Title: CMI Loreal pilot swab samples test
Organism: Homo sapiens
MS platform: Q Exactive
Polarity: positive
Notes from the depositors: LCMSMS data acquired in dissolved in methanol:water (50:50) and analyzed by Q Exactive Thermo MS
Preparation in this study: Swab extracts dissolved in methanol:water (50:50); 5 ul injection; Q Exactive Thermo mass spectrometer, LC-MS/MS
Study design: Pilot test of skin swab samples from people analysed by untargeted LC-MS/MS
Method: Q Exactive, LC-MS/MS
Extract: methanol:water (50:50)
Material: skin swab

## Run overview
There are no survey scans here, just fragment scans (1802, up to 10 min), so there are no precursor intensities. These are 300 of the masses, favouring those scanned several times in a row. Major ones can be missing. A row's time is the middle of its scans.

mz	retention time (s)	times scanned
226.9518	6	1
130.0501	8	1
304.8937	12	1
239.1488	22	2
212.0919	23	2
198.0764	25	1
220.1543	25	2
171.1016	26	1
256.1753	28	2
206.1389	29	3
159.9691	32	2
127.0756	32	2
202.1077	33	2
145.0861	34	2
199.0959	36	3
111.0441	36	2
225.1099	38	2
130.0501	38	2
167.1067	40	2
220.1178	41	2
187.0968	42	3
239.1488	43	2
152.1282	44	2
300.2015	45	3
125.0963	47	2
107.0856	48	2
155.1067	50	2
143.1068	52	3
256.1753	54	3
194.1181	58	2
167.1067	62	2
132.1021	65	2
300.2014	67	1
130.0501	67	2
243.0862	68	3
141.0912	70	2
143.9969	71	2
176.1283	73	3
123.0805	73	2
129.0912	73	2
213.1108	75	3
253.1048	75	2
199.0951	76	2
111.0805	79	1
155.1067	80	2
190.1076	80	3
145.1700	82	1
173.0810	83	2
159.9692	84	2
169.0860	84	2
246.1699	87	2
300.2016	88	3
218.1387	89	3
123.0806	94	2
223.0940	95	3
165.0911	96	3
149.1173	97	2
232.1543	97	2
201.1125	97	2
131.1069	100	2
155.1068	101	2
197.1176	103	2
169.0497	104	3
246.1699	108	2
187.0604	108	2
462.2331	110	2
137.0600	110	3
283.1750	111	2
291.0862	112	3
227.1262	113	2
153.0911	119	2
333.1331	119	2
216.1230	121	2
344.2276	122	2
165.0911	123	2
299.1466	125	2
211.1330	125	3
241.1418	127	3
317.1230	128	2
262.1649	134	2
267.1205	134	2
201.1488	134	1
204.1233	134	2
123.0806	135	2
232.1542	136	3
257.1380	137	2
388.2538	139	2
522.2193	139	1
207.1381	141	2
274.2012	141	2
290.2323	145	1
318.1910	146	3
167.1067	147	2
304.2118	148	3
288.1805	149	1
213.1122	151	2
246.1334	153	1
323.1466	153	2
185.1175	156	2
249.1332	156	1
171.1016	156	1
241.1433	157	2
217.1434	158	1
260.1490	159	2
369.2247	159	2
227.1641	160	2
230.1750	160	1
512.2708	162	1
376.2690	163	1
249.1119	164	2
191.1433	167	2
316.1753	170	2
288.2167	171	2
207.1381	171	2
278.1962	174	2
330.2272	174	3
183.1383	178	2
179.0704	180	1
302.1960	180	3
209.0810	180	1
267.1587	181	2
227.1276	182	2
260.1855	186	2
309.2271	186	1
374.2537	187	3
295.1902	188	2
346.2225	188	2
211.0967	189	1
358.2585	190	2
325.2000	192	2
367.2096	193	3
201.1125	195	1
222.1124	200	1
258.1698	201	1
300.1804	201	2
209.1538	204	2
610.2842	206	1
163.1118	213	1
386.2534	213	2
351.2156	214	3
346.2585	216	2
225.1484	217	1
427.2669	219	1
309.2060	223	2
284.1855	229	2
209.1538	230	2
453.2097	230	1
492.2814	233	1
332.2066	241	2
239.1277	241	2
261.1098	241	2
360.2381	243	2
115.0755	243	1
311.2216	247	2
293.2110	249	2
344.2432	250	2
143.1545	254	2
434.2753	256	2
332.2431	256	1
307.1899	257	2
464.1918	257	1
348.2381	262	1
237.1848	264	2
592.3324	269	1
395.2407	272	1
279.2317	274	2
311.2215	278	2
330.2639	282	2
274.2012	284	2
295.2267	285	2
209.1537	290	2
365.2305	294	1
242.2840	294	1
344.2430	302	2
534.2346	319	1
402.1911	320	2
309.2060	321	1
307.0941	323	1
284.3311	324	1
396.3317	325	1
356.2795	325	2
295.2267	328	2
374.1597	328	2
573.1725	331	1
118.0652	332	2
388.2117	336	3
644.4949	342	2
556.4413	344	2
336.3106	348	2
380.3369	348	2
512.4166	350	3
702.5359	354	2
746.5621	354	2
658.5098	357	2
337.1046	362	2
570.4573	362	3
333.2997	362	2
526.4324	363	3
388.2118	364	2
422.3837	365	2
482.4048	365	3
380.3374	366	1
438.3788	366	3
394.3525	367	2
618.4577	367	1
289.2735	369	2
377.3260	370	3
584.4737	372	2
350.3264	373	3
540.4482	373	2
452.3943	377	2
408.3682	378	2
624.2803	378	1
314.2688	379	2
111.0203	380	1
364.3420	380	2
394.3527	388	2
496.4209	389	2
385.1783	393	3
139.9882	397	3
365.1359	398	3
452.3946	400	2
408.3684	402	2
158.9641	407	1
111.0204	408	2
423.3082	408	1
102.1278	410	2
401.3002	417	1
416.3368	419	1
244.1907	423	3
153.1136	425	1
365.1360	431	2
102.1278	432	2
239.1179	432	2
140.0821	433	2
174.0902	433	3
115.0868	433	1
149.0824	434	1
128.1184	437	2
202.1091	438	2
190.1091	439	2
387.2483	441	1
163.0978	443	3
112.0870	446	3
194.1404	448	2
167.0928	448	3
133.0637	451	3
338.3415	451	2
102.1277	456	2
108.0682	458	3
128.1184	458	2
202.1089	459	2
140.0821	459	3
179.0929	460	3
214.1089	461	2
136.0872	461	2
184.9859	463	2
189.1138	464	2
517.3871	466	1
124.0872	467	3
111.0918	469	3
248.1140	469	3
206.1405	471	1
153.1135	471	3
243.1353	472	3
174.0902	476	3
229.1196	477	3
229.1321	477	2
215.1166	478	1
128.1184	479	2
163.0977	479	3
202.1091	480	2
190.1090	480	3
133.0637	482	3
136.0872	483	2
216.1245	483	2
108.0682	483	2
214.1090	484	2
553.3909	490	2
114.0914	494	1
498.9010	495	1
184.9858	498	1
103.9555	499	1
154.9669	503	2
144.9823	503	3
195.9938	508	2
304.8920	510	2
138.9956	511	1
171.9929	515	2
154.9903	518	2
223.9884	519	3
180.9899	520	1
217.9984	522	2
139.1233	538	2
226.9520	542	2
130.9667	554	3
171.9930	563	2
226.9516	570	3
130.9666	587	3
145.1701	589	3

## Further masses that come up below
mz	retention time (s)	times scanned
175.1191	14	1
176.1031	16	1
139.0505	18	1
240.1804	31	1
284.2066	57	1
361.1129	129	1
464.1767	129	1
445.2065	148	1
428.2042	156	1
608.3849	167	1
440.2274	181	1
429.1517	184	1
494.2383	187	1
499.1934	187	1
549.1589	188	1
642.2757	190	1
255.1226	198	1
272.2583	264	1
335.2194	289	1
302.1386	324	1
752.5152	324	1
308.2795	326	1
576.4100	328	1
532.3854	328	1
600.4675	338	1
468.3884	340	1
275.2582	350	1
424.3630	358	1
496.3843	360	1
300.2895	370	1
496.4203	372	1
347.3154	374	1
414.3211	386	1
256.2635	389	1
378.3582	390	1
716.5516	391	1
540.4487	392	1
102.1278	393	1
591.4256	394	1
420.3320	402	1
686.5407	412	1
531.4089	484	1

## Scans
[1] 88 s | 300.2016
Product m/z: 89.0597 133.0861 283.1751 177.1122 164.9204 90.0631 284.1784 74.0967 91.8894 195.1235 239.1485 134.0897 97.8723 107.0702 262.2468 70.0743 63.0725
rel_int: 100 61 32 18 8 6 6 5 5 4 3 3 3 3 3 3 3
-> Hexaethylene glycol, OCCOCCOCCOCCOCCOCCO; C12H26O7, [M+NH4]+. No standard was run. Class: Organooxygen compounds.
Possible structures for C12H26O7 [M+NH4]+ (probability):
- Hexaethylene glycol, OCCOCCOCCOCCOCCOCCO 0.93
- other 0.07
Annotated peaks:
- 89.0597 C4H9O2+ (*CCOCCO)
- 133.0861 C6H13O3+ (*CCOCCOCCO)
- 283.1751 C12H27O7+ (loss of NH3)

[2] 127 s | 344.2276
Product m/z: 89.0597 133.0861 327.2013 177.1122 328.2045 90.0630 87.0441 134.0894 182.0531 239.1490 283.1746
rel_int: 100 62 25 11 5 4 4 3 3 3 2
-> heptaethylene glycol, OCCOCCOCCOCCOCCOCCOCCO; C14H30O8, [M+NH4]+. No standard was run. Class: Organooxygen compounds.
Possible structures for C14H30O8 [M+NH4]+ (probability):
- heptaethylene glycol, OCCOCCOCCOCCOCCOCCOCCO 0.96
- other 0.04
Annotated peaks:
- 89.0597 C4H9O2+ (*CCOCCO)
- 133.0861 C6H13O3+ (*CCOCCOCCO)
- 177.1122 C8H17O4+ (*CCOCCOCCOCCO)
- 327.2013 C14H31O8+ (loss of NH3)

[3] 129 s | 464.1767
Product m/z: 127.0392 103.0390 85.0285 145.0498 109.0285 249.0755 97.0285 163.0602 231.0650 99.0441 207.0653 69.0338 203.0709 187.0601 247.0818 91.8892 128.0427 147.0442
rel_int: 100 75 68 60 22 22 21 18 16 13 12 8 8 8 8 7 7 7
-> [M+NH4]+ of C19H26O12; a weak lead is COc1cc(OC2OC(COC(=O)CC(C)(O)CC(=O)O)C(O)C(O)C2O)ccc1O or something close to it.
Possible structures for C19H26O12 [M+NH4]+ (probability):
- COc1cc(OC2OC(COC(=O)CC(C)(O)CC(=O)O)C(O)C(O)C2O)ccc1O 0.28
- other 0.72
Annotated peaks:
- 69.0338 C4H5O+
- 85.0285 C4H5O2+
- 97.0285 C5H5O2+
- 99.0441 C5H7O2+
- 103.0390 C4H7O3+
- 109.0285 C6H5O2+
- 127.0392 C6H7O3+
- 145.0498 C6H9O4+
- 147.0442 C9H7O2+
- 163.0602 C6H11O5+
- 187.0601 C8H11O5+
- 203.0709 C12H11O3+
- 207.0653 C11H11O4+
- 231.0650 C13H11O4+
- 247.0818 C10H15O7+
- 249.0755 C13H13O5+

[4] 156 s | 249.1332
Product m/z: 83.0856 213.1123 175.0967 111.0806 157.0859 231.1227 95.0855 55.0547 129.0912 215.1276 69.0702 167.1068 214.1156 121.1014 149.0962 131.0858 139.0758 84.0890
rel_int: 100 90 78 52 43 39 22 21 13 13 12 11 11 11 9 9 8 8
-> A weak lead: MG 8:1;O2, C11H20O6, [M+H]+.
Annotated peaks:
- 55.0547 C4H7+ (loss of C7H14O6)
- 69.0702 C5H9+ (loss of C6H12O6)
- 83.0856 C6H11+ (loss of C5H10O6)
- 95.0855 C7H11+ (loss of C4H10O6)
- 111.0806 C7H11O+ (loss of C4H10O5)
- 121.1014 C9H13+
- 129.0912 C7H13O2+ (loss of C4H8O4)
- 131.0858 C10H11+
- 139.0758 C8H11O2+
- 149.0962 C10H13O+
- 157.0859 C8H13O3+ (loss of C3H8O3)
- 167.1068 C10H15O2+
- 175.0967 C8H15O4+ (loss of C3H6O2)
- 213.1123 C11H17O4+ (loss of 2 H2O)
- 231.1227 C11H19O5+ (loss of H2O)

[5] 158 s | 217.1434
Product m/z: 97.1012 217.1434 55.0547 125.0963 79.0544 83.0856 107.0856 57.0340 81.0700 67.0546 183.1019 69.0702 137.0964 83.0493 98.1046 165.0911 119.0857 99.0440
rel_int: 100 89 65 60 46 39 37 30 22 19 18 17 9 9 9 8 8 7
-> A weak lead: MG 8:0;O, C11H22O5, [M+H-H2O]+.
Annotated peaks:
- 55.0547 C4H7+ (loss of C7H14O4)
- 57.0340 C3H5O+ (loss of C8H16O3)
- 67.0546 C5H7+ (loss of C6H14O4)
- 69.0702 C5H9+ (loss of C6H12O4)
- 79.0544 C6H7+
- 81.0700 C6H9+ (loss of C5H12O4)
- 83.0493 C5H7O+ (loss of C6H14O3)
- 83.0856 C6H11+ (loss of C5H10O4)
- 97.1012 C7H13+ (loss of C4H8O4)
- 99.0440 C5H7O2+ (loss of C6H14O2)
- 107.0856 C8H11+
- 119.0857 C9H11+
- 125.0963 C8H13O+ (loss of C3H8O3)
- 137.0964 C9H13O+
- 165.0911 C10H13O2+
- 183.1019 C10H15O3+
- 217.1434 C11H21O4+ precursor

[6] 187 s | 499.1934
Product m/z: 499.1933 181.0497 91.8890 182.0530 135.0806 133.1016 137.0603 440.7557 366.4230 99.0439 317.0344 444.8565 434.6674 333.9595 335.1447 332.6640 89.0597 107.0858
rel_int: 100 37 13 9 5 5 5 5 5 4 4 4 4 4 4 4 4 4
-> Likely O=C(CCc1ccc(O)cc1)CC(CCc1ccc(O)cc1)OC1OC(CO)C(O)C(O)C1O or a close isomer (C25H32O9, [M+Na]+). This ion alone may not settle the call.
Annotated peaks:
- 89.0597 C4H9O2+
- 99.0439 C5H7O2+
- 107.0858 C8H11+
- 133.1016 C10H13+
- 135.0806 C9H11O+
- 137.0603 C8H9O2+
- 181.0497 C9H9O4+
- 499.1933 C25H32NaO9+ precursor

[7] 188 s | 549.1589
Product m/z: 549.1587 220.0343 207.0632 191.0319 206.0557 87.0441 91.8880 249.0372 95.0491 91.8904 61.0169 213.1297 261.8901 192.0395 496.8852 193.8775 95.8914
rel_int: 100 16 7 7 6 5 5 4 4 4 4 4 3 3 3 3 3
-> [M+Na]+ of C24H30O13; a weak lead is COc1cc(C(=O)OCC2OC(Oc3cc(OC)c(OC)c(OC)c3)C(O)C(O)C2O)cc(OC)c1O or something close to it. Class: Tannins. A better scan would help confirm this.
Annotated peaks:
- 87.0441 C4H7O2+
- 95.0491 C6H7O+
- 191.0319 C8H8NaO4+
- 192.0395 C8H9NaO4+•
- 206.0557 C9H11NaO4+•
- 207.0632 C9H12NaO4+
- 220.0343 C9H9NaO5+•
- 249.0372 C10H10NaO6+
- 549.1587 C24H30NaO13+ precursor

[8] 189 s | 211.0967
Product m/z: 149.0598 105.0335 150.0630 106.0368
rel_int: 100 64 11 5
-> [M+H]+ of C11H14O4, probably 2-(2-Hydroxyethoxy)ethyl benzoate, O=C(OCCOCCO)c1ccccc1. Class: Benzene and substituted derivatives.
Possible structures for C11H14O4 [M+H]+ (probability):
- 2-(2-Hydroxyethoxy)ethyl benzoate, O=C(OCCOCCO)c1ccccc1 0.76
- other 0.24
Annotated peaks:
- 105.0335 C7H5O+ benzoyl
- 149.0598 C9H9O2+ (*CCOC(=O)c1ccccc1)

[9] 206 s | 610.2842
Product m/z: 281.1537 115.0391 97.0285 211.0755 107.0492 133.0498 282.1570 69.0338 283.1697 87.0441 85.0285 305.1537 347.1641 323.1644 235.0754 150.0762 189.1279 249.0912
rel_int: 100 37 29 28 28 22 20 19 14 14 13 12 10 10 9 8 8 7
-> [M+NH4]+ of C30H40O12; a weak lead is Aceroside III, OCC1(O)COC(OCC2OC(OC3CCCCc4ccc(O)c(c4)Oc4ccc(cc4)CC3)C(O)C(O)C2O)C1O or something close to it.
Possible structures for C30H40O12 [M+NH4]+ (probability):
- Aceroside III, OCC1(O)COC(OCC2OC(OC3CCCCc4ccc(O)c(c4)Oc4ccc(cc4)CC3)C(O)C(O)C2O)C1O 0.34
- OCC1(O)COC(OCC2OC(OC3CCCCc4ccc(O)c(c4)Oc4cccc(c4)CC3)C(O)C(O)C2O)C1O 0.13
- other 0.53
Annotated peaks:
- 69.0338 C4H5O+
- 85.0285 C4H5O2+
- 87.0441 C4H7O2+
- 97.0285 C5H5O2+
- 107.0492 C7H7O+
- 115.0391 C5H7O3+
- 133.0498 C5H9O4+
- 150.0762 C5H12NO4+
- 189.1279 C13H17O+
- 211.0755 C14H11O2+
- 235.0754 C16H11O2+
- 249.0912 C17H13O2+
- 281.1537 C19H21O2+
- 283.1697 C19H23O2+
- 305.1537 C21H21O2+
- 323.1644 C21H23O3+

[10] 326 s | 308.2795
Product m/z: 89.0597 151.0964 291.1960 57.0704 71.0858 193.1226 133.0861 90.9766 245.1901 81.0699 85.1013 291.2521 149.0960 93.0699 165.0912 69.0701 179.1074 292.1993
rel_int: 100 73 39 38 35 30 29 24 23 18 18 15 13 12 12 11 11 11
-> [M+NH4]+ of C16H34O4; a weak lead is 2-[2-(2-decoxyethoxy)ethoxy]ethanol, CCCCCCCCCCOCCOCCOCCO or something close to it.
Possible structures for C16H34O4 [M+NH4]+ (probability):
- 2-[2-(2-decoxyethoxy)ethoxy]ethanol, CCCCCCCCCCOCCOCCOCCO 0.38
- 2-[2-[2-(7-methylnonoxy)ethoxy]ethoxy]ethanol, CCC(C)CCCCCCOCCOCCOCCO 0.04
- 2-[2-[2-(8-methylnonoxy)ethoxy]ethoxy]ethanol, CC(C)CCCCCCCOCCOCCOCCO 0.04
- other 0.54
Annotated peaks:
- 57.0704 C4H9+
- 69.0701 C5H9+
- 71.0858 C5H11+
- 81.0699 C6H9+
- 85.1013 C6H13+
- 93.0699 C7H9+
- 151.0964 C6H15O4+ (loss of C10H23N)

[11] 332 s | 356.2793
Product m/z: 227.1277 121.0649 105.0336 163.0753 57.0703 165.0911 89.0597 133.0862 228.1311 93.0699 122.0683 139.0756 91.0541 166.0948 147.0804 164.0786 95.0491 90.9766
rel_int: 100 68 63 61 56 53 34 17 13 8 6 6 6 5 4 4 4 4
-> [M+NH4]+ of C20H34O4, probably CC(C)(C)CC(C)(C)c1ccc(OCCOCCOCCO)cc1. Class: Benzene and substituted derivatives.
Possible structures for C20H34O4 [M+NH4]+ (probability):
- CC(C)(C)CC(C)(C)c1ccc(OCCOCCOCCO)cc1 0.70
- other 0.30
Annotated peaks:
- 57.0703 C4H9+ (*C(C)(C)C)
- 91.0541 C7H7+
- 93.0699 C7H9+
- 105.0336 C7H5O+
- 121.0649 C8H9O+
- 139.0756 C8H11O2+
- 147.0804 C10H11O+
- 163.0753 C10H11O2+
- 165.0911 C10H13O2+
- 227.1277 C12H19O4+ (*c1ccc(OCCOCCOCCO)cc1)

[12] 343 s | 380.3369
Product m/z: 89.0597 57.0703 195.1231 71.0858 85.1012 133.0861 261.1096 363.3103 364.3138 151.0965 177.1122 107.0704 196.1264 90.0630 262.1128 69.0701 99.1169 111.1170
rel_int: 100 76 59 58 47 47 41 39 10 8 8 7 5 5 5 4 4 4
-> Likely 3,6,9,12-Tetraoxatetracosan-1-ol, CCCCCCCCCCCCOCCOCCOCCOCCO or a close isomer (C20H42O5, [M+NH4]+). Class: Organooxygen compounds.
Annotated peaks:
- 57.0703 C4H9+
- 71.0858 C5H11+
- 85.1012 C6H13+
- 107.0704 C4H11O3+
- 151.0965 C6H15O4+
- 195.1231 C8H19O5+ (loss of C12H27N)
- 363.3103 C20H43O5+ (loss of NH3)

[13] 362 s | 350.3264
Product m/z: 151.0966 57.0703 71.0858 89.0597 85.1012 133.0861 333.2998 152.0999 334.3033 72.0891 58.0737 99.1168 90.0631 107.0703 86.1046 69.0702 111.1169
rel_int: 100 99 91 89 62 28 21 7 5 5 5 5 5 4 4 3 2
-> [M+NH4]+ of C19H40O4; a weak lead is 2-[2-(2-tridecoxyethoxy)ethoxy]ethanol, CCCCCCCCCCCCCOCCOCCOCCO or something close to it. Class: Organooxygen compounds.
Annotated peaks:
- 57.0703 C4H9+
- 71.0858 C5H11+
- 85.1012 C6H13+
- 99.1168 C7H15+
- 107.0703 C4H11O3+
- 151.0966 C6H15O4+ (loss of C13H29N)
- 333.2998 C19H41O4+ (loss of NH3)

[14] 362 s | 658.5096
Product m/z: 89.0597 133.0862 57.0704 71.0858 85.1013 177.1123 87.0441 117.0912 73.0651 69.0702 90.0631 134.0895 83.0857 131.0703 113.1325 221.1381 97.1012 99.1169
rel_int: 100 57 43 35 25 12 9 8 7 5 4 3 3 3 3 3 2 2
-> [M+NH4]+ of C33H68O11; a weak lead is C13-Alcohol-10-ethoxylate, CCCCCCCCCCCCCOCCOCCOCCOCCOCCOCCOCCOCCOCCOCCO or something close to it. Class: Organooxygen compounds.
Possible structures for C33H68O11 [M+NH4]+ (probability):
- C13-Alcohol-10-ethoxylate, CCCCCCCCCCCCCOCCOCCOCCOCCOCCOCCOCCOCCOCCOCCO 0.38
- CC(C)CCCCCCCCCCOCCOCCOCCOCCOCCOCCOCCOCCOCCOCCO 0.04
- other 0.58
Annotated peaks:
- 57.0704 C4H9+
- 69.0702 C5H9+
- 71.0858 C5H11+
- 73.0651 C4H9O+
- 85.1013 C6H13+
- 87.0441 C4H7O2+
- 89.0597 C4H9O2+
- 117.0912 C6H13O2+
- 133.0862 C6H13O3+
- 177.1123 C8H17O4+

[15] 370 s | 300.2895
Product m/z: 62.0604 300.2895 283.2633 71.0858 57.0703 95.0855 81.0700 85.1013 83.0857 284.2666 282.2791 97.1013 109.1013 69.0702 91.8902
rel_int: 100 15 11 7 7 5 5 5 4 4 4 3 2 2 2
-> Palmitoylethanolamide, C18H37NO2, [M+H]+, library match (level 2). SMILES CCCCCCCCCCCCCCCC(=O)NCCO Lipid shorthand: NAE 16:0. Branching and double-bond position are not determined by this spectrum. Class: Organic acids and derivatives / Carboximidic acids and derivatives.
Annotated peaks:
- 57.0703 C4H9+
- 62.0604 C2H8NO+
- 69.0702 C5H9+
- 71.0858 C5H11+
- 81.0700 C6H9+
- 83.0857 C6H11+
- 85.1013 C6H13+
- 95.0855 C7H11+
- 97.1013 C7H13+
- 109.1013 C8H13+
- 282.2791 C18H36NO+ (loss of H2O)
- 283.2633 C18H35O2+ (loss of NH3)
- 300.2895 C18H38NO2+ precursor

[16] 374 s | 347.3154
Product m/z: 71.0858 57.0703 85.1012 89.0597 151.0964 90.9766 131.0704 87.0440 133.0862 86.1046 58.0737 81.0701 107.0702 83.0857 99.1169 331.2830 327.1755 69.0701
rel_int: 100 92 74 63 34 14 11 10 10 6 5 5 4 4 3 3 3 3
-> [M+H]+ of C20H42O4; a weak lead is 2-[2-(2-tetradecoxyethoxy)ethoxy]ethanol, CCCCCCCCCCCCCCOCCOCCOCCO or something close to it.
Annotated peaks:
- 57.0703 C4H9+
- 71.0858 C5H11+
- 81.0701 C6H9+
- 85.1012 C6H13+
- 87.0440 C4H7O2+
- 107.0702 C4H11O3+
- 131.0704 C6H11O3+
- 151.0964 C6H15O4+ (loss of C14H28)

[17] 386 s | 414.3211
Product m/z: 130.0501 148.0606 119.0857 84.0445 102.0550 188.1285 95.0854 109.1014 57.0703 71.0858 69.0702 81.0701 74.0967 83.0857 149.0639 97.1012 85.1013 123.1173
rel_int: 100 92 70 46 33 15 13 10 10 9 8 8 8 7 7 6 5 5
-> [M+H]+ of C23H43NO5; a weak lead is Glu-C18:0, CCCCCCCCCCCCCCCCCC(=O)NC(CCC(=O)O)C(=O)O or something close to it. Class: Carboxylic acids and derivatives.
Annotated peaks:
- 57.0703 C4H9+
- 69.0702 C5H9+
- 71.0858 C5H11+
- 74.0967 C4H12N+
- 81.0701 C6H9+
- 83.0857 C6H11+
- 84.0445 C4H6NO+
- 85.1013 C6H13+
- 95.0854 C7H11+
- 97.1012 C7H13+
- 102.0550 C4H8NO2+
- 109.1014 C8H13+
- 119.0857 C9H11+
- 123.1173 C9H15+
- 130.0501 C5H8NO3+
- 148.0606 C5H10NO4+
- 188.1285 C9H18NO3+

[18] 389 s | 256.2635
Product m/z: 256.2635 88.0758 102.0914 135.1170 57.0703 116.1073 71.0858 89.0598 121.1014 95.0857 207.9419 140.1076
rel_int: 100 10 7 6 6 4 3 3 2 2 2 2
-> Likely Palmitamide, CCCCCCCCCCCCCCCC(N)=O or a close isomer (C16H33NO, [M+H]+). Class: Fatty Acyls.
Annotated peaks:
- 57.0703 C4H9+ (loss of C12H25NO)
- 71.0858 C5H11+ (loss of C11H23NO)
- 88.0758 C4H10NO+ (loss of C12H24)
- 95.0857 C7H11+
- 102.0914 C5H12NO+ (loss of C11H22)
- 116.1073 C6H14NO+ (loss of C10H20)
- 121.1014 C9H13+
- 135.1170 C10H15+
- 256.2635 C16H34NO+ precursor

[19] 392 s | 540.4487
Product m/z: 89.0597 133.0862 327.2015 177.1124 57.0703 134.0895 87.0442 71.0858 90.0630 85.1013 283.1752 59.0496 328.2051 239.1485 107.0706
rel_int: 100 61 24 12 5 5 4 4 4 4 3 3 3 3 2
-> [M+NH4]+ of C28H58O8; a weak lead is CCCCCCCCCCCCCCOCCOCCOCCOCCOCCOCCOCCO or something close to it.
Annotated peaks:
- 57.0703 C4H9+
- 71.0858 C5H11+
- 87.0442 C4H7O2+
- 327.2015 C14H31O8+

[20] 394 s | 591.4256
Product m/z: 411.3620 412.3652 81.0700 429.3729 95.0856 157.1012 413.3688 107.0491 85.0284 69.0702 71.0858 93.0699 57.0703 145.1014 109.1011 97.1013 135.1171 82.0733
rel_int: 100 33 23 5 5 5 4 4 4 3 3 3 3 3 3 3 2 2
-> [M+H]+ of C35H58O7; a weak lead is CCC(CCC(C)C1CCC2C3C(=O)C=C4CC(OC5OC(CO)C(O)C(O)C5O)CCC4(C)C3CCC12C)C(C)C or something close to it. Class: Steroids and steroid derivatives.
Annotated peaks:
- 81.0700 C6H9+
- 95.0856 C7H11+
- 157.1012 C12H13+
- 411.3620 C29H47O+ (loss of C6H12O6)
- 429.3729 C29H49O2+ (loss of C6H10O5)

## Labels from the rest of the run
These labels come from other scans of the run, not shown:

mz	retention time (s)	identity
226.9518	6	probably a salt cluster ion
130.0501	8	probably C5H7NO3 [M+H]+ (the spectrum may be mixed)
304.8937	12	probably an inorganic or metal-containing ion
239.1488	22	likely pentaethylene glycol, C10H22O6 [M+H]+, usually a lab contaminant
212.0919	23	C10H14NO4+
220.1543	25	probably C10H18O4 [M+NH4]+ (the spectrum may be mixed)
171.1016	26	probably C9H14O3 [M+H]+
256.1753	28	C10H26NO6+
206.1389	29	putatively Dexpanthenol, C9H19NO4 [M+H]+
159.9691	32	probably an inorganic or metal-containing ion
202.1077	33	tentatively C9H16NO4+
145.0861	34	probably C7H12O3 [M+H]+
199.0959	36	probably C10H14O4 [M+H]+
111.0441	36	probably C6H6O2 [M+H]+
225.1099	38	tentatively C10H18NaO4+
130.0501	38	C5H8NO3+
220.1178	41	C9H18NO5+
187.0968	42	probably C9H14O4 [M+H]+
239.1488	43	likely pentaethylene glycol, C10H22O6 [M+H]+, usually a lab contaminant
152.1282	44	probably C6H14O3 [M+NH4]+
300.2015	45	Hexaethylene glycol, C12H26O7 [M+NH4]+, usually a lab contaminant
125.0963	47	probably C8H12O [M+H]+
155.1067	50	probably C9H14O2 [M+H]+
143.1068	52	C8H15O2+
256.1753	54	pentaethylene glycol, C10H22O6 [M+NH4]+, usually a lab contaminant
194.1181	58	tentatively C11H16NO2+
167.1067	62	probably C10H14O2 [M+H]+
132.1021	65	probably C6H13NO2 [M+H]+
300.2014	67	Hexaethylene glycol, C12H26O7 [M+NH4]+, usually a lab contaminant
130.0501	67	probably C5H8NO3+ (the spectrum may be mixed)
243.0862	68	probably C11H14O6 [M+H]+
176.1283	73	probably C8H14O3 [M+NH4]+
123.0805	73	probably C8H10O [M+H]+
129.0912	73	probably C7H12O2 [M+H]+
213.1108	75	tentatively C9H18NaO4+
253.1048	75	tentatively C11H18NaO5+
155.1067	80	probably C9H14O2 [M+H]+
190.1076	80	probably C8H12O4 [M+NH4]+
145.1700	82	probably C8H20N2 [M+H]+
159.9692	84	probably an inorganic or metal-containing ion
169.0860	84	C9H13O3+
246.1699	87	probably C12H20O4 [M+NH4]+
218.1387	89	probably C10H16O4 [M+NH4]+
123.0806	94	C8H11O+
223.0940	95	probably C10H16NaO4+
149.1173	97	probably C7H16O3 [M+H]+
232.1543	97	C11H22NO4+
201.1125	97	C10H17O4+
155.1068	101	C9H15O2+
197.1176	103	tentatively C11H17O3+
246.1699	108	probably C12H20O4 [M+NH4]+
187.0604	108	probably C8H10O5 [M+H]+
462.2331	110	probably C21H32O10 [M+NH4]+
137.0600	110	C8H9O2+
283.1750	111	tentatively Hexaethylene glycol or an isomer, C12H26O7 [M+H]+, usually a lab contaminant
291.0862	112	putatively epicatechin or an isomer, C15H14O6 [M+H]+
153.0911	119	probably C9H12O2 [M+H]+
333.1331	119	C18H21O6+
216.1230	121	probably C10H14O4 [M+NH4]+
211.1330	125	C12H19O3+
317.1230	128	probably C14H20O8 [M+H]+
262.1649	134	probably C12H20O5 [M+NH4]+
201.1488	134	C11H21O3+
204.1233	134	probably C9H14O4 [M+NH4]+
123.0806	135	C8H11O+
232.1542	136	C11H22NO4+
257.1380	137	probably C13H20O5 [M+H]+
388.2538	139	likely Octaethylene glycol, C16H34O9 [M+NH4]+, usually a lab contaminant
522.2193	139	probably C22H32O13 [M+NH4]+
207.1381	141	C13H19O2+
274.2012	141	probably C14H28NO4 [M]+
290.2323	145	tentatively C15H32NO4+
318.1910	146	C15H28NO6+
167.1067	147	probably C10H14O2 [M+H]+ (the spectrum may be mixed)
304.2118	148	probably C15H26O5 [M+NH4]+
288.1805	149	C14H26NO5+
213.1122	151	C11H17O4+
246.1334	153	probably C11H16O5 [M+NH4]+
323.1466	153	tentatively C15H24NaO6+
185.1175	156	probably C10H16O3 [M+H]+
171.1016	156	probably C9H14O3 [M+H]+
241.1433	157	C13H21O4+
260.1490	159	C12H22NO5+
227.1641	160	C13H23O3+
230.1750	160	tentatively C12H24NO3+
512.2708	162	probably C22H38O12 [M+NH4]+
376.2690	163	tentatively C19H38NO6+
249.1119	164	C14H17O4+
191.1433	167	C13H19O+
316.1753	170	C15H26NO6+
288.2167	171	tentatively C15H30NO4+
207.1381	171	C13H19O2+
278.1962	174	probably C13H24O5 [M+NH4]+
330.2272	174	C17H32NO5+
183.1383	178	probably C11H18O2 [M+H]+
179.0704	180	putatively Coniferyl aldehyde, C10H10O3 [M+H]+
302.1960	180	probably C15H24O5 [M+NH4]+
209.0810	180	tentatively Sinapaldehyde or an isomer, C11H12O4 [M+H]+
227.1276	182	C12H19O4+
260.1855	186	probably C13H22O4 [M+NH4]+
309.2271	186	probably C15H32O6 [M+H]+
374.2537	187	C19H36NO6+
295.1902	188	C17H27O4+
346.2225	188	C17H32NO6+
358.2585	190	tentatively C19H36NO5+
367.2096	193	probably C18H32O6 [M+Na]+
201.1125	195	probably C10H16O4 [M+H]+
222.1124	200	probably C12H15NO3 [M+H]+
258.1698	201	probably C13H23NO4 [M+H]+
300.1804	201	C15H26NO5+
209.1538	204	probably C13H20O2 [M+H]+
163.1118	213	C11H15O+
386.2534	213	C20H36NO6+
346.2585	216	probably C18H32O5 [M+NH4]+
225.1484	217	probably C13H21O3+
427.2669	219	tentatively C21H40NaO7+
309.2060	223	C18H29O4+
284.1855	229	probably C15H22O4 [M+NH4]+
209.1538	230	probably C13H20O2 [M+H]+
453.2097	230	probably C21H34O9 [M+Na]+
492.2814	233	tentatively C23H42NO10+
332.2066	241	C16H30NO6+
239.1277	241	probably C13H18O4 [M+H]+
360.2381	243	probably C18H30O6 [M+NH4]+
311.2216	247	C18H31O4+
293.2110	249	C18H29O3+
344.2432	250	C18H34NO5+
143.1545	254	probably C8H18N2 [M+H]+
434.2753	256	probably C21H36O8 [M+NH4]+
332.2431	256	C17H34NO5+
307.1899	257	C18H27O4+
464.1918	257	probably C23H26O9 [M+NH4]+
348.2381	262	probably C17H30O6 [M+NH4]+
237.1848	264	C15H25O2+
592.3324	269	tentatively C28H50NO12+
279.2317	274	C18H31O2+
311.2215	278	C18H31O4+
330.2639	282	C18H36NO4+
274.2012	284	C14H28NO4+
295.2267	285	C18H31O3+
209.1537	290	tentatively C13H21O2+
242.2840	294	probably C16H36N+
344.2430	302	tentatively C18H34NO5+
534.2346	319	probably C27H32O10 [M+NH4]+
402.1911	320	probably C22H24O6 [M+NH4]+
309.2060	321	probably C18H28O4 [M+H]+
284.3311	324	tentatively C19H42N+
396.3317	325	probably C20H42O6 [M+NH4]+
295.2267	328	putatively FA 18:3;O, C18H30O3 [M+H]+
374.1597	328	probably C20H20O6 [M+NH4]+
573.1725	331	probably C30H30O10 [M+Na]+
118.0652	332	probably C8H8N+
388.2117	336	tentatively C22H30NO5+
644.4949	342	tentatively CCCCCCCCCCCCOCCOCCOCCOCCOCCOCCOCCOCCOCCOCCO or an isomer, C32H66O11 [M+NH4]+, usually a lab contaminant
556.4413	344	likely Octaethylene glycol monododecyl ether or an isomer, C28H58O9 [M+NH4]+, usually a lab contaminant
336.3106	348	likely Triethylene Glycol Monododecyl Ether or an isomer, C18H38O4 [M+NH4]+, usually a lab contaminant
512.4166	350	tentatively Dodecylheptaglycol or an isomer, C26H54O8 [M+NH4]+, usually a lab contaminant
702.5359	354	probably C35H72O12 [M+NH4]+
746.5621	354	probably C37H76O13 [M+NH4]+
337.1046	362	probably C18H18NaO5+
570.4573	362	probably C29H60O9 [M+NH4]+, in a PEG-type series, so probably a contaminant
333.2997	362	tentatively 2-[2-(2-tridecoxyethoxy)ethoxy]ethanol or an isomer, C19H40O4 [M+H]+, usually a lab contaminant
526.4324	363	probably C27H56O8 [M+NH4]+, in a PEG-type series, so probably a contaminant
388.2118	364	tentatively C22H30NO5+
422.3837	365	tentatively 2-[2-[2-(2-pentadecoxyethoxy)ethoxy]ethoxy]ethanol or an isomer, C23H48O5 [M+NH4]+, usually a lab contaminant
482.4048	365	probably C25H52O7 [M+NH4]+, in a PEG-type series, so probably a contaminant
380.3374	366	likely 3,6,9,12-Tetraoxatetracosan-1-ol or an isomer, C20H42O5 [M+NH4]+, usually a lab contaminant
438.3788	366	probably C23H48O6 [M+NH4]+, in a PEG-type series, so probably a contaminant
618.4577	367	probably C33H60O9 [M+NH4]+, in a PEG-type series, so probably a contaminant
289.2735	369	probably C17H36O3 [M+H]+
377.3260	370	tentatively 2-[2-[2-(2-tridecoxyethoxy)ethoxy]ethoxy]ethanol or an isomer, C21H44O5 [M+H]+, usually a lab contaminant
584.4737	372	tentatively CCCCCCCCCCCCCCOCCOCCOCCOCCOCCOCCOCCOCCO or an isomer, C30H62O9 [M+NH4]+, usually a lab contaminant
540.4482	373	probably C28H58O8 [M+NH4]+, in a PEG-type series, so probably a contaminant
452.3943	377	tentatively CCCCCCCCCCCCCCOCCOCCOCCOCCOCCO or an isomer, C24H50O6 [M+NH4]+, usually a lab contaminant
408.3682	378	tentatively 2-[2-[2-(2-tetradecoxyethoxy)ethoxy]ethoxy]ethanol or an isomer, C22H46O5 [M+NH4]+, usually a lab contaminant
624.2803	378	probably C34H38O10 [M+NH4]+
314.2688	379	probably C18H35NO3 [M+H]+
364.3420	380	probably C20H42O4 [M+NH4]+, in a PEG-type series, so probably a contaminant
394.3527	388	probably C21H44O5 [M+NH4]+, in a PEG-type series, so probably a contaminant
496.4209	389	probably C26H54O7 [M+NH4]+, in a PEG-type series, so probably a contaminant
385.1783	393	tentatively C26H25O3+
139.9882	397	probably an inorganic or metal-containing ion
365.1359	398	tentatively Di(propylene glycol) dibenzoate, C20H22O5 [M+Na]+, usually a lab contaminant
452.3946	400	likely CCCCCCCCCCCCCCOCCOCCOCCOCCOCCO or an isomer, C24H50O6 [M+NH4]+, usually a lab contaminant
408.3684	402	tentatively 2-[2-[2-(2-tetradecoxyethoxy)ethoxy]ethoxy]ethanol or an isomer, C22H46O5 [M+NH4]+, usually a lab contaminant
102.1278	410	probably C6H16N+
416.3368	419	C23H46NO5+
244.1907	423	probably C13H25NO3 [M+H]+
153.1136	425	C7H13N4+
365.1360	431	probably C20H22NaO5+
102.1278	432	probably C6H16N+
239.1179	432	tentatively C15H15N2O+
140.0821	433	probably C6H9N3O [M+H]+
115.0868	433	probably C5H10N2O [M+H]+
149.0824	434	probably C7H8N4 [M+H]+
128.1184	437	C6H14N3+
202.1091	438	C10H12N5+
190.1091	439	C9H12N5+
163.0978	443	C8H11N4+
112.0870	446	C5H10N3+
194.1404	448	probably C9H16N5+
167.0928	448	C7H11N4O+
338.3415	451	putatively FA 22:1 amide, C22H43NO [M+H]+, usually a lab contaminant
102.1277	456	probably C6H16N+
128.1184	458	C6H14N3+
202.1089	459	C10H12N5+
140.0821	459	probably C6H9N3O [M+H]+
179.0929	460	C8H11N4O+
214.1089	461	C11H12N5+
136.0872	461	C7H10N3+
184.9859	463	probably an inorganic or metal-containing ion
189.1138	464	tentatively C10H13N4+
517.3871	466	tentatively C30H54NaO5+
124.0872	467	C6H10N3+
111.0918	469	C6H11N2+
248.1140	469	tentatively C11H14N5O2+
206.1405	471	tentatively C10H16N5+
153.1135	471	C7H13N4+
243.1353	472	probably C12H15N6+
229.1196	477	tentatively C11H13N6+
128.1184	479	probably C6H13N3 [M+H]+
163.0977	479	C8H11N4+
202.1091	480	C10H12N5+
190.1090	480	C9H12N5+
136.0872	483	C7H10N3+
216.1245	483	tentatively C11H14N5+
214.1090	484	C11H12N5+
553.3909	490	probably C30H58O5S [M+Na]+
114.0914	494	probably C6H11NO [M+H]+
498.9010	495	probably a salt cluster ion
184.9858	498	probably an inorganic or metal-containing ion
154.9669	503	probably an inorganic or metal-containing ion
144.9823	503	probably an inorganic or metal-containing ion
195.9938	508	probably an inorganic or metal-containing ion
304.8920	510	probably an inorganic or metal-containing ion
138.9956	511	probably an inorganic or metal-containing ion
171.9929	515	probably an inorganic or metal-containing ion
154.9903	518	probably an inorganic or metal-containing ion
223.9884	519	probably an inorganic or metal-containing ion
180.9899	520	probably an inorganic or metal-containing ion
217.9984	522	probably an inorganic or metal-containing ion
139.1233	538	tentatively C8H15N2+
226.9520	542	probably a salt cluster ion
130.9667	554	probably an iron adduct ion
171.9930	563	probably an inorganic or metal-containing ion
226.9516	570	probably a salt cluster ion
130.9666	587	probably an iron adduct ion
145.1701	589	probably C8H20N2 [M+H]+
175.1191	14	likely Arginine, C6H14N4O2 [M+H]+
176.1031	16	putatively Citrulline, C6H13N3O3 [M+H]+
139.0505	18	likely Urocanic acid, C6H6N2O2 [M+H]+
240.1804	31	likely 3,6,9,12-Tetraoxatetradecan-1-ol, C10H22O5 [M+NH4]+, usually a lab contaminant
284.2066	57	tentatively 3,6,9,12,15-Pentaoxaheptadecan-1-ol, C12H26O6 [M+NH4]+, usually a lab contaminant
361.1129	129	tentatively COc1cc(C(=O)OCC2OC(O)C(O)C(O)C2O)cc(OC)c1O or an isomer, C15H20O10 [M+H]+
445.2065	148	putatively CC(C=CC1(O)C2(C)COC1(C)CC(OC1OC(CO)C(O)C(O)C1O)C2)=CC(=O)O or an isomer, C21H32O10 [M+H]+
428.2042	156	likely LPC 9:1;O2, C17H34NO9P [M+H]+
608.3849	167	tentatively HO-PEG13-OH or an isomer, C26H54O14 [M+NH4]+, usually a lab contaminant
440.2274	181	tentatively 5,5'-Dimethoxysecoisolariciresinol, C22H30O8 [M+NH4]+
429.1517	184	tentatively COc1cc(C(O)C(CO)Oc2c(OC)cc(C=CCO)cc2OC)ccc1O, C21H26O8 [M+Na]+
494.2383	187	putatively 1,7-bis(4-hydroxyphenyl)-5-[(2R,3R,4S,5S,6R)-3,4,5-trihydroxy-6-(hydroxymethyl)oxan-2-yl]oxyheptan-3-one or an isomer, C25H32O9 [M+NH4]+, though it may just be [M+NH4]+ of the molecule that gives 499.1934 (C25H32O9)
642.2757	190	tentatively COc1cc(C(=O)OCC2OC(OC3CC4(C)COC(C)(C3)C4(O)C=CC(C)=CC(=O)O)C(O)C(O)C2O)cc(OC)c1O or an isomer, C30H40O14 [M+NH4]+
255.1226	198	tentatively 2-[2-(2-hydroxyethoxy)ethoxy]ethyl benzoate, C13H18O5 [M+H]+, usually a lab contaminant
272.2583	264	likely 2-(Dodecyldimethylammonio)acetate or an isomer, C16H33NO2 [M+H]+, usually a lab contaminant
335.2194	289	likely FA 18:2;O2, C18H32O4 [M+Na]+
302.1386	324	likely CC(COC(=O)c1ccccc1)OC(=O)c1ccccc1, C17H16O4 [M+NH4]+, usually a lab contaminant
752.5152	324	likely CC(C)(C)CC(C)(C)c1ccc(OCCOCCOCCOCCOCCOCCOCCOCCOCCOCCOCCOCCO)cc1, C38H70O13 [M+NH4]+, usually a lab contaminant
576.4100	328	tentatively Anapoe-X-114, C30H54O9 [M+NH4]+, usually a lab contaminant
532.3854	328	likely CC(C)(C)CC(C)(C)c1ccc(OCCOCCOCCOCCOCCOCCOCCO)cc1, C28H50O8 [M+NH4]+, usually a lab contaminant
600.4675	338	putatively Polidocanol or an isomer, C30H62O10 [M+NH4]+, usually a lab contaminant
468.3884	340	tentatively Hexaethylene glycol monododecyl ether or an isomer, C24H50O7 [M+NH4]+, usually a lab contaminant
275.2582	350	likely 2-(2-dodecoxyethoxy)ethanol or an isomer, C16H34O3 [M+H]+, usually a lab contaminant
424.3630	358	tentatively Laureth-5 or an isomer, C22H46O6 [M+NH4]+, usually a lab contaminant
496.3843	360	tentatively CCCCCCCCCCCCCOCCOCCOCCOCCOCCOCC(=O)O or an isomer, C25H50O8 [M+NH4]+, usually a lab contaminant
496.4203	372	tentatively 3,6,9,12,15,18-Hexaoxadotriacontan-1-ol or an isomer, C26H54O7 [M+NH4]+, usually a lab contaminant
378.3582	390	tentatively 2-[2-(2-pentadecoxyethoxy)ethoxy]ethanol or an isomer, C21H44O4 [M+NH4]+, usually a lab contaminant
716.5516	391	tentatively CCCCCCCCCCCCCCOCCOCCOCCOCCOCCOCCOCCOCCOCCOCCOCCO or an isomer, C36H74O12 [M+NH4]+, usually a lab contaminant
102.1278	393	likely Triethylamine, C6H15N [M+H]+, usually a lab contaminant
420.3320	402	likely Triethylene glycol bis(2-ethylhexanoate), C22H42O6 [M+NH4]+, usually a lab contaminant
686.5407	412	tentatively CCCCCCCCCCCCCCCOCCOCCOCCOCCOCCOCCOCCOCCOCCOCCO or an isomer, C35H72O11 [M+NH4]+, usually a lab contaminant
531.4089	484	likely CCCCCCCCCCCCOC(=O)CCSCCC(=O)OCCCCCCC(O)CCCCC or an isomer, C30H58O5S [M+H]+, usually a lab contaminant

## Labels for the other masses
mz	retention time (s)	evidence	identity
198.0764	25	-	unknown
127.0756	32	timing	probably [M+H-H2O]+ of the molecule that gives 145.0861 (C7H12O3)
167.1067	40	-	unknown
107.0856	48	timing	probably [M+H-H2O]+ of the molecule that gives 125.0963 (C8H12O)
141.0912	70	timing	probably [M+H-H2O]+ of the molecule that gives 176.1283 (C8H14O3)
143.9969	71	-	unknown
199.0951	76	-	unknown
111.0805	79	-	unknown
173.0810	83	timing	probably [M+H]+ of the molecule that gives 190.1076 (C8H12O4)
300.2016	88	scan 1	Hexaethylene glycol, C12H26O7 [M+NH4]+, usually a lab contaminant
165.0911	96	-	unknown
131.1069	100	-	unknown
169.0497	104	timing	probably [M+H-H2O]+ of the molecule that gives 187.0604 (C8H10O5)
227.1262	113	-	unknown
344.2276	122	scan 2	heptaethylene glycol, C14H30O8 [M+NH4]+, usually a lab contaminant
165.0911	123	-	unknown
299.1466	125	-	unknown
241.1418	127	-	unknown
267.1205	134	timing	probably [M+Na]+ of the molecule that gives 262.1649 (C12H20O5)
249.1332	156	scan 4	tentatively MG 8:1;O2, C11H20O6 [M+H]+
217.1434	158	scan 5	tentatively MG 8:0;O, C11H22O5 [M+H-H2O]+
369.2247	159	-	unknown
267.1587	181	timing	probably [M+H-H2O]+ of the molecule that gives 302.1960 (C15H24O5)
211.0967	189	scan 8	likely 2-(2-Hydroxyethoxy)ethyl benzoate, C11H14O4 [M+H]+, usually a lab contaminant
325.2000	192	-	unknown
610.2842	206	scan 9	tentatively Aceroside III or an isomer, C30H40O12 [M+NH4]+
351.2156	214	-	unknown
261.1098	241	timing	probably [M+Na]+ of the molecule that gives 239.1277 (C13H18O4)
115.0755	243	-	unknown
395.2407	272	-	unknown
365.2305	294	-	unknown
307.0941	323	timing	probably [M+Na]+ of the molecule that gives 302.1386 (likely CC(COC(=O)c1ccccc1)OC(=O)c1ccccc1), usually a lab contaminant
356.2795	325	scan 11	likely CC(C)(C)CC(C)(C)c1ccc(OCCOCCOCCO)cc1, C20H34O4 [M+NH4]+, usually a lab contaminant
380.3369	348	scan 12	likely 3,6,9,12-Tetraoxatetracosan-1-ol or an isomer, C20H42O5 [M+NH4]+, usually a lab contaminant
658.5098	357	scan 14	tentatively C13-Alcohol-10-ethoxylate or an isomer, C33H68O11 [M+NH4]+, usually a lab contaminant
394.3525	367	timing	probably [M+NH4]+ of the molecule that gives 377.3260 (C21H44O5), usually a lab contaminant
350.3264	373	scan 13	tentatively 2-[2-(2-tridecoxyethoxy)ethoxy]ethanol or an isomer, C19H40O4 [M+NH4]+, usually a lab contaminant
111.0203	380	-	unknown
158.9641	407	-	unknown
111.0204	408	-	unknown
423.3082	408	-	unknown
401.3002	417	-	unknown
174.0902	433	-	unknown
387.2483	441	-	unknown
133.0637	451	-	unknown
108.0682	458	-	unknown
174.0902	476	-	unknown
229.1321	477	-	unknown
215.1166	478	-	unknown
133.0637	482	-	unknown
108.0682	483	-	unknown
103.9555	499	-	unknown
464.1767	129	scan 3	tentatively COc1cc(OC2OC(COC(=O)CC(C)(O)CC(=O)O)C(O)C(O)C2O)ccc1O or an isomer, C19H26O12 [M+NH4]+
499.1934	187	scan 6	likely O=C(CCc1ccc(O)cc1)CC(CCc1ccc(O)cc1)OC1OC(CO)C(O)C(O)C1O or an isomer, C25H32O9 [M+Na]+
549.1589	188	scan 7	tentatively COc1cc(C(=O)OCC2OC(Oc3cc(OC)c(OC)c(OC)c3)C(O)C(O)C2O)cc(OC)c1O or an isomer, C24H30O13 [M+Na]+
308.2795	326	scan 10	tentatively 2-[2-(2-decoxyethoxy)ethoxy]ethanol or an isomer, C16H34O4 [M+NH4]+, usually a lab contaminant
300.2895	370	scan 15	putatively Palmitoylethanolamide or an isomer, C18H37NO2 [M+H]+
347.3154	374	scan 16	tentatively 2-[2-(2-tetradecoxyethoxy)ethoxy]ethanol or an isomer, C20H42O4 [M+H]+, usually a lab contaminant
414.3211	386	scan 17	tentatively Glu-C18:0 or an isomer, C23H43NO5 [M+H]+
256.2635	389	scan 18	likely Palmitamide or an isomer, C16H33NO [M+H]+, usually a lab contaminant
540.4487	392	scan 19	tentatively CCCCCCCCCCCCCCOCCOCCOCCOCCOCCOCCOCCO or an isomer, C28H58O8 [M+NH4]+, usually a lab contaminant
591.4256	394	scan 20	tentatively CCC(CCC(C)C1CCC2C3C(=O)C=C4CC(OC5OC(CO)C(O)C(O)C5O)CCC4(C)C3CCC12C)C(C)C or an isomer, C35H58O7 [M+H]+

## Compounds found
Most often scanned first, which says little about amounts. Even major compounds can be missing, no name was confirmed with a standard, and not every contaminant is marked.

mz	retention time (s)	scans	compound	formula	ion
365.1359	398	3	tentatively Di(propylene glycol) dibenzoate, usually a lab contaminant	C20H22O5	[M+Na]+
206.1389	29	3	putatively Dexpanthenol	C9H19NO4	[M+H]+
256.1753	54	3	pentaethylene glycol, usually a lab contaminant	C10H22O6	[M+NH4]+
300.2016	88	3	Hexaethylene glycol, usually a lab contaminant	C12H26O7	[M+NH4]+
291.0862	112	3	putatively epicatechin or an isomer	C15H14O6	[M+H]+
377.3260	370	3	tentatively 2-[2-[2-(2-tridecoxyethoxy)ethoxy]ethoxy]ethanol or an isomer, usually a lab contaminant	C21H44O5	[M+H]+
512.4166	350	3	tentatively Dodecylheptaglycol or an isomer, usually a lab contaminant	C26H54O8	[M+NH4]+
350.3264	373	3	tentatively 2-[2-(2-tridecoxyethoxy)ethoxy]ethanol or an isomer, usually a lab contaminant	C19H40O4	[M+NH4]+
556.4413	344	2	likely Octaethylene glycol monododecyl ether or an isomer, usually a lab contaminant	C28H58O9	[M+NH4]+
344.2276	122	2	heptaethylene glycol, usually a lab contaminant	C14H30O8	[M+NH4]+
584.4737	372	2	tentatively CCCCCCCCCCCCCCOCCOCCOCCOCCOCCOCCOCCOCCO or an isomer, usually a lab contaminant	C30H62O9	[M+NH4]+
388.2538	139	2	likely Octaethylene glycol, usually a lab contaminant	C16H34O9	[M+NH4]+
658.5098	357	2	tentatively C13-Alcohol-10-ethoxylate or an isomer, usually a lab contaminant	C33H68O11	[M+NH4]+
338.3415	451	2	putatively FA 22:1 amide, usually a lab contaminant	C22H43NO	[M+H]+
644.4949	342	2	tentatively CCCCCCCCCCCCOCCOCCOCCOCCOCCOCCOCCOCCOCCOCCO or an isomer, usually a lab contaminant	C32H66O11	[M+NH4]+
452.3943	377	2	tentatively CCCCCCCCCCCCCCOCCOCCOCCOCCOCCO or an isomer, usually a lab contaminant	C24H50O6	[M+NH4]+
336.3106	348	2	likely Triethylene Glycol Monododecyl Ether or an isomer, usually a lab contaminant	C18H38O4	[M+NH4]+
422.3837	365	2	tentatively 2-[2-[2-(2-pentadecoxyethoxy)ethoxy]ethoxy]ethanol or an isomer, usually a lab contaminant	C23H48O5	[M+NH4]+
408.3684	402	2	tentatively 2-[2-[2-(2-tetradecoxyethoxy)ethoxy]ethoxy]ethanol or an isomer, usually a lab contaminant	C22H46O5	[M+NH4]+
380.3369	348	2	likely 3,6,9,12-Tetraoxatetracosan-1-ol or an isomer, usually a lab contaminant	C20H42O5	[M+NH4]+
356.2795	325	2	likely CC(C)(C)CC(C)(C)c1ccc(OCCOCCOCCO)cc1, usually a lab contaminant	C20H34O4	[M+NH4]+
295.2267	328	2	putatively FA 18:3;O	C18H30O3	[M+H]+
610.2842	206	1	tentatively Aceroside III or an isomer	C30H40O12	[M+NH4]+
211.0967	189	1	likely 2-(2-Hydroxyethoxy)ethyl benzoate, usually a lab contaminant	C11H14O4	[M+H]+
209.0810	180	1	tentatively Sinapaldehyde or an isomer	C11H12O4	[M+H]+
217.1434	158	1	tentatively MG 8:0;O	C11H22O5	[M+H-H2O]+
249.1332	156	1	tentatively MG 8:1;O2	C11H20O6	[M+H]+
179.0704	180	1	putatively Coniferyl aldehyde	C10H10O3	[M+H]+
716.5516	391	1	tentatively CCCCCCCCCCCCCCOCCOCCOCCOCCOCCOCCOCCOCCOCCOCCOCCO or an isomer, usually a lab contaminant	C36H74O12	[M+NH4]+
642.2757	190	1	tentatively COc1cc(C(=O)OCC2OC(OC3CC4(C)COC(C)(C3)C4(O)C=CC(C)=CC(=O)O)C(O)C(O)C2O)cc(OC)c1O or an isomer	C30H40O14	[M+NH4]+
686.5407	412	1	tentatively CCCCCCCCCCCCCCCOCCOCCOCCOCCOCCOCCOCCOCCOCCOCCO or an isomer, usually a lab contaminant	C35H72O11	[M+NH4]+
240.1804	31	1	likely 3,6,9,12-Tetraoxatetradecan-1-ol, usually a lab contaminant	C10H22O5	[M+NH4]+
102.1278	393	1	likely Triethylamine, usually a lab contaminant	C6H15N	[M+H]+
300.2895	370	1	putatively Palmitoylethanolamide or an isomer	C18H37NO2	[M+H]+
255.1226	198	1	tentatively 2-[2-(2-hydroxyethoxy)ethoxy]ethyl benzoate, usually a lab contaminant	C13H18O5	[M+H]+
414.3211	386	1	tentatively Glu-C18:0 or an isomer	C23H43NO5	[M+H]+
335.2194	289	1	likely FA 18:2;O2	C18H32O4	[M+Na]+
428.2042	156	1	likely LPC 9:1;O2	C17H34NO9P	[M+H]+
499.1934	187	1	likely O=C(CCc1ccc(O)cc1)CC(CCc1ccc(O)cc1)OC1OC(CO)C(O)C(O)C1O or an isomer	C25H32O9	[M+Na]+
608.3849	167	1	tentatively HO-PEG13-OH or an isomer, usually a lab contaminant	C26H54O14	[M+NH4]+
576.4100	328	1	tentatively Anapoe-X-114, usually a lab contaminant	C30H54O9	[M+NH4]+
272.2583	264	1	likely 2-(Dodecyldimethylammonio)acetate or an isomer, usually a lab contaminant	C16H33NO2	[M+H]+
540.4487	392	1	tentatively CCCCCCCCCCCCCCOCCOCCOCCOCCOCCOCCOCCO or an isomer, usually a lab contaminant	C28H58O8	[M+NH4]+
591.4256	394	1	tentatively CCC(CCC(C)C1CCC2C3C(=O)C=C4CC(OC5OC(CO)C(O)C(O)C5O)CCC4(C)C3CCC12C)C(C)C or an isomer	C35H58O7	[M+H]+
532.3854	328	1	likely CC(C)(C)CC(C)(C)c1ccc(OCCOCCOCCOCCOCCOCCOCCO)cc1, usually a lab contaminant	C28H50O8	[M+NH4]+
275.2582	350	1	likely 2-(2-dodecoxyethoxy)ethanol or an isomer, usually a lab contaminant	C16H34O3	[M+H]+
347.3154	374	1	tentatively 2-[2-(2-tetradecoxyethoxy)ethoxy]ethanol or an isomer, usually a lab contaminant	C20H42O4	[M+H]+
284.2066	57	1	tentatively 3,6,9,12,15-Pentaoxaheptadecan-1-ol, usually a lab contaminant	C12H26O6	[M+NH4]+
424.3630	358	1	tentatively Laureth-5 or an isomer, usually a lab contaminant	C22H46O6	[M+NH4]+
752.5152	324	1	likely CC(C)(C)CC(C)(C)c1ccc(OCCOCCOCCOCCOCCOCCOCCOCCOCCOCCOCCOCCO)cc1, usually a lab contaminant	C38H70O13	[M+NH4]+
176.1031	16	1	putatively Citrulline	C6H13N3O3	[M+H]+
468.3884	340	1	tentatively Hexaethylene glycol monododecyl ether or an isomer, usually a lab contaminant	C24H50O7	[M+NH4]+
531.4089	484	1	likely CCCCCCCCCCCCOC(=O)CCSCCC(=O)OCCCCCCC(O)CCCCC or an isomer, usually a lab contaminant	C30H58O5S	[M+H]+
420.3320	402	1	likely Triethylene glycol bis(2-ethylhexanoate), usually a lab contaminant	C22H42O6	[M+NH4]+
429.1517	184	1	tentatively COc1cc(C(O)C(CO)Oc2c(OC)cc(C=CCO)cc2OC)ccc1O	C21H26O8	[M+Na]+
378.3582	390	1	tentatively 2-[2-(2-pentadecoxyethoxy)ethoxy]ethanol or an isomer, usually a lab contaminant	C21H44O4	[M+NH4]+
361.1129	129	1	tentatively COc1cc(C(=O)OCC2OC(O)C(O)C(O)C2O)cc(OC)c1O or an isomer	C15H20O10	[M+H]+
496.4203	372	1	tentatively 3,6,9,12,15,18-Hexaoxadotriacontan-1-ol or an isomer, usually a lab contaminant	C26H54O7	[M+NH4]+
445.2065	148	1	putatively CC(C=CC1(O)C2(C)COC1(C)CC(OC1OC(CO)C(O)C(O)C1O)C2)=CC(=O)O or an isomer	C21H32O10	[M+H]+
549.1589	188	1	tentatively COc1cc(C(=O)OCC2OC(Oc3cc(OC)c(OC)c(OC)c3)C(O)C(O)C2O)cc(OC)c1O or an isomer	C24H30O13	[M+Na]+
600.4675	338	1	putatively Polidocanol or an isomer, usually a lab contaminant	C30H62O10	[M+NH4]+
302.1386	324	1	likely CC(COC(=O)c1ccccc1)OC(=O)c1ccccc1, usually a lab contaminant	C17H16O4	[M+NH4]+
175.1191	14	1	likely Arginine	C6H14N4O2	[M+H]+
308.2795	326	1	tentatively 2-[2-(2-decoxyethoxy)ethoxy]ethanol or an isomer, usually a lab contaminant	C16H34O4	[M+NH4]+
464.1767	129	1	tentatively COc1cc(OC2OC(COC(=O)CC(C)(O)CC(=O)O)C(O)C(O)C2O)ccc1O or an isomer	C19H26O12	[M+NH4]+
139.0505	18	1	likely Urocanic acid	C6H6N2O2	[M+H]+
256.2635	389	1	likely Palmitamide or an isomer, usually a lab contaminant	C16H33NO	[M+H]+
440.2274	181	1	tentatively 5,5'-Dimethoxysecoisolariciresinol	C22H30O8	[M+NH4]+
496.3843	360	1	tentatively CCCCCCCCCCCCCOCCOCCOCCOCCOCCOCC(=O)O or an isomer, usually a lab contaminant	C25H50O8	[M+NH4]+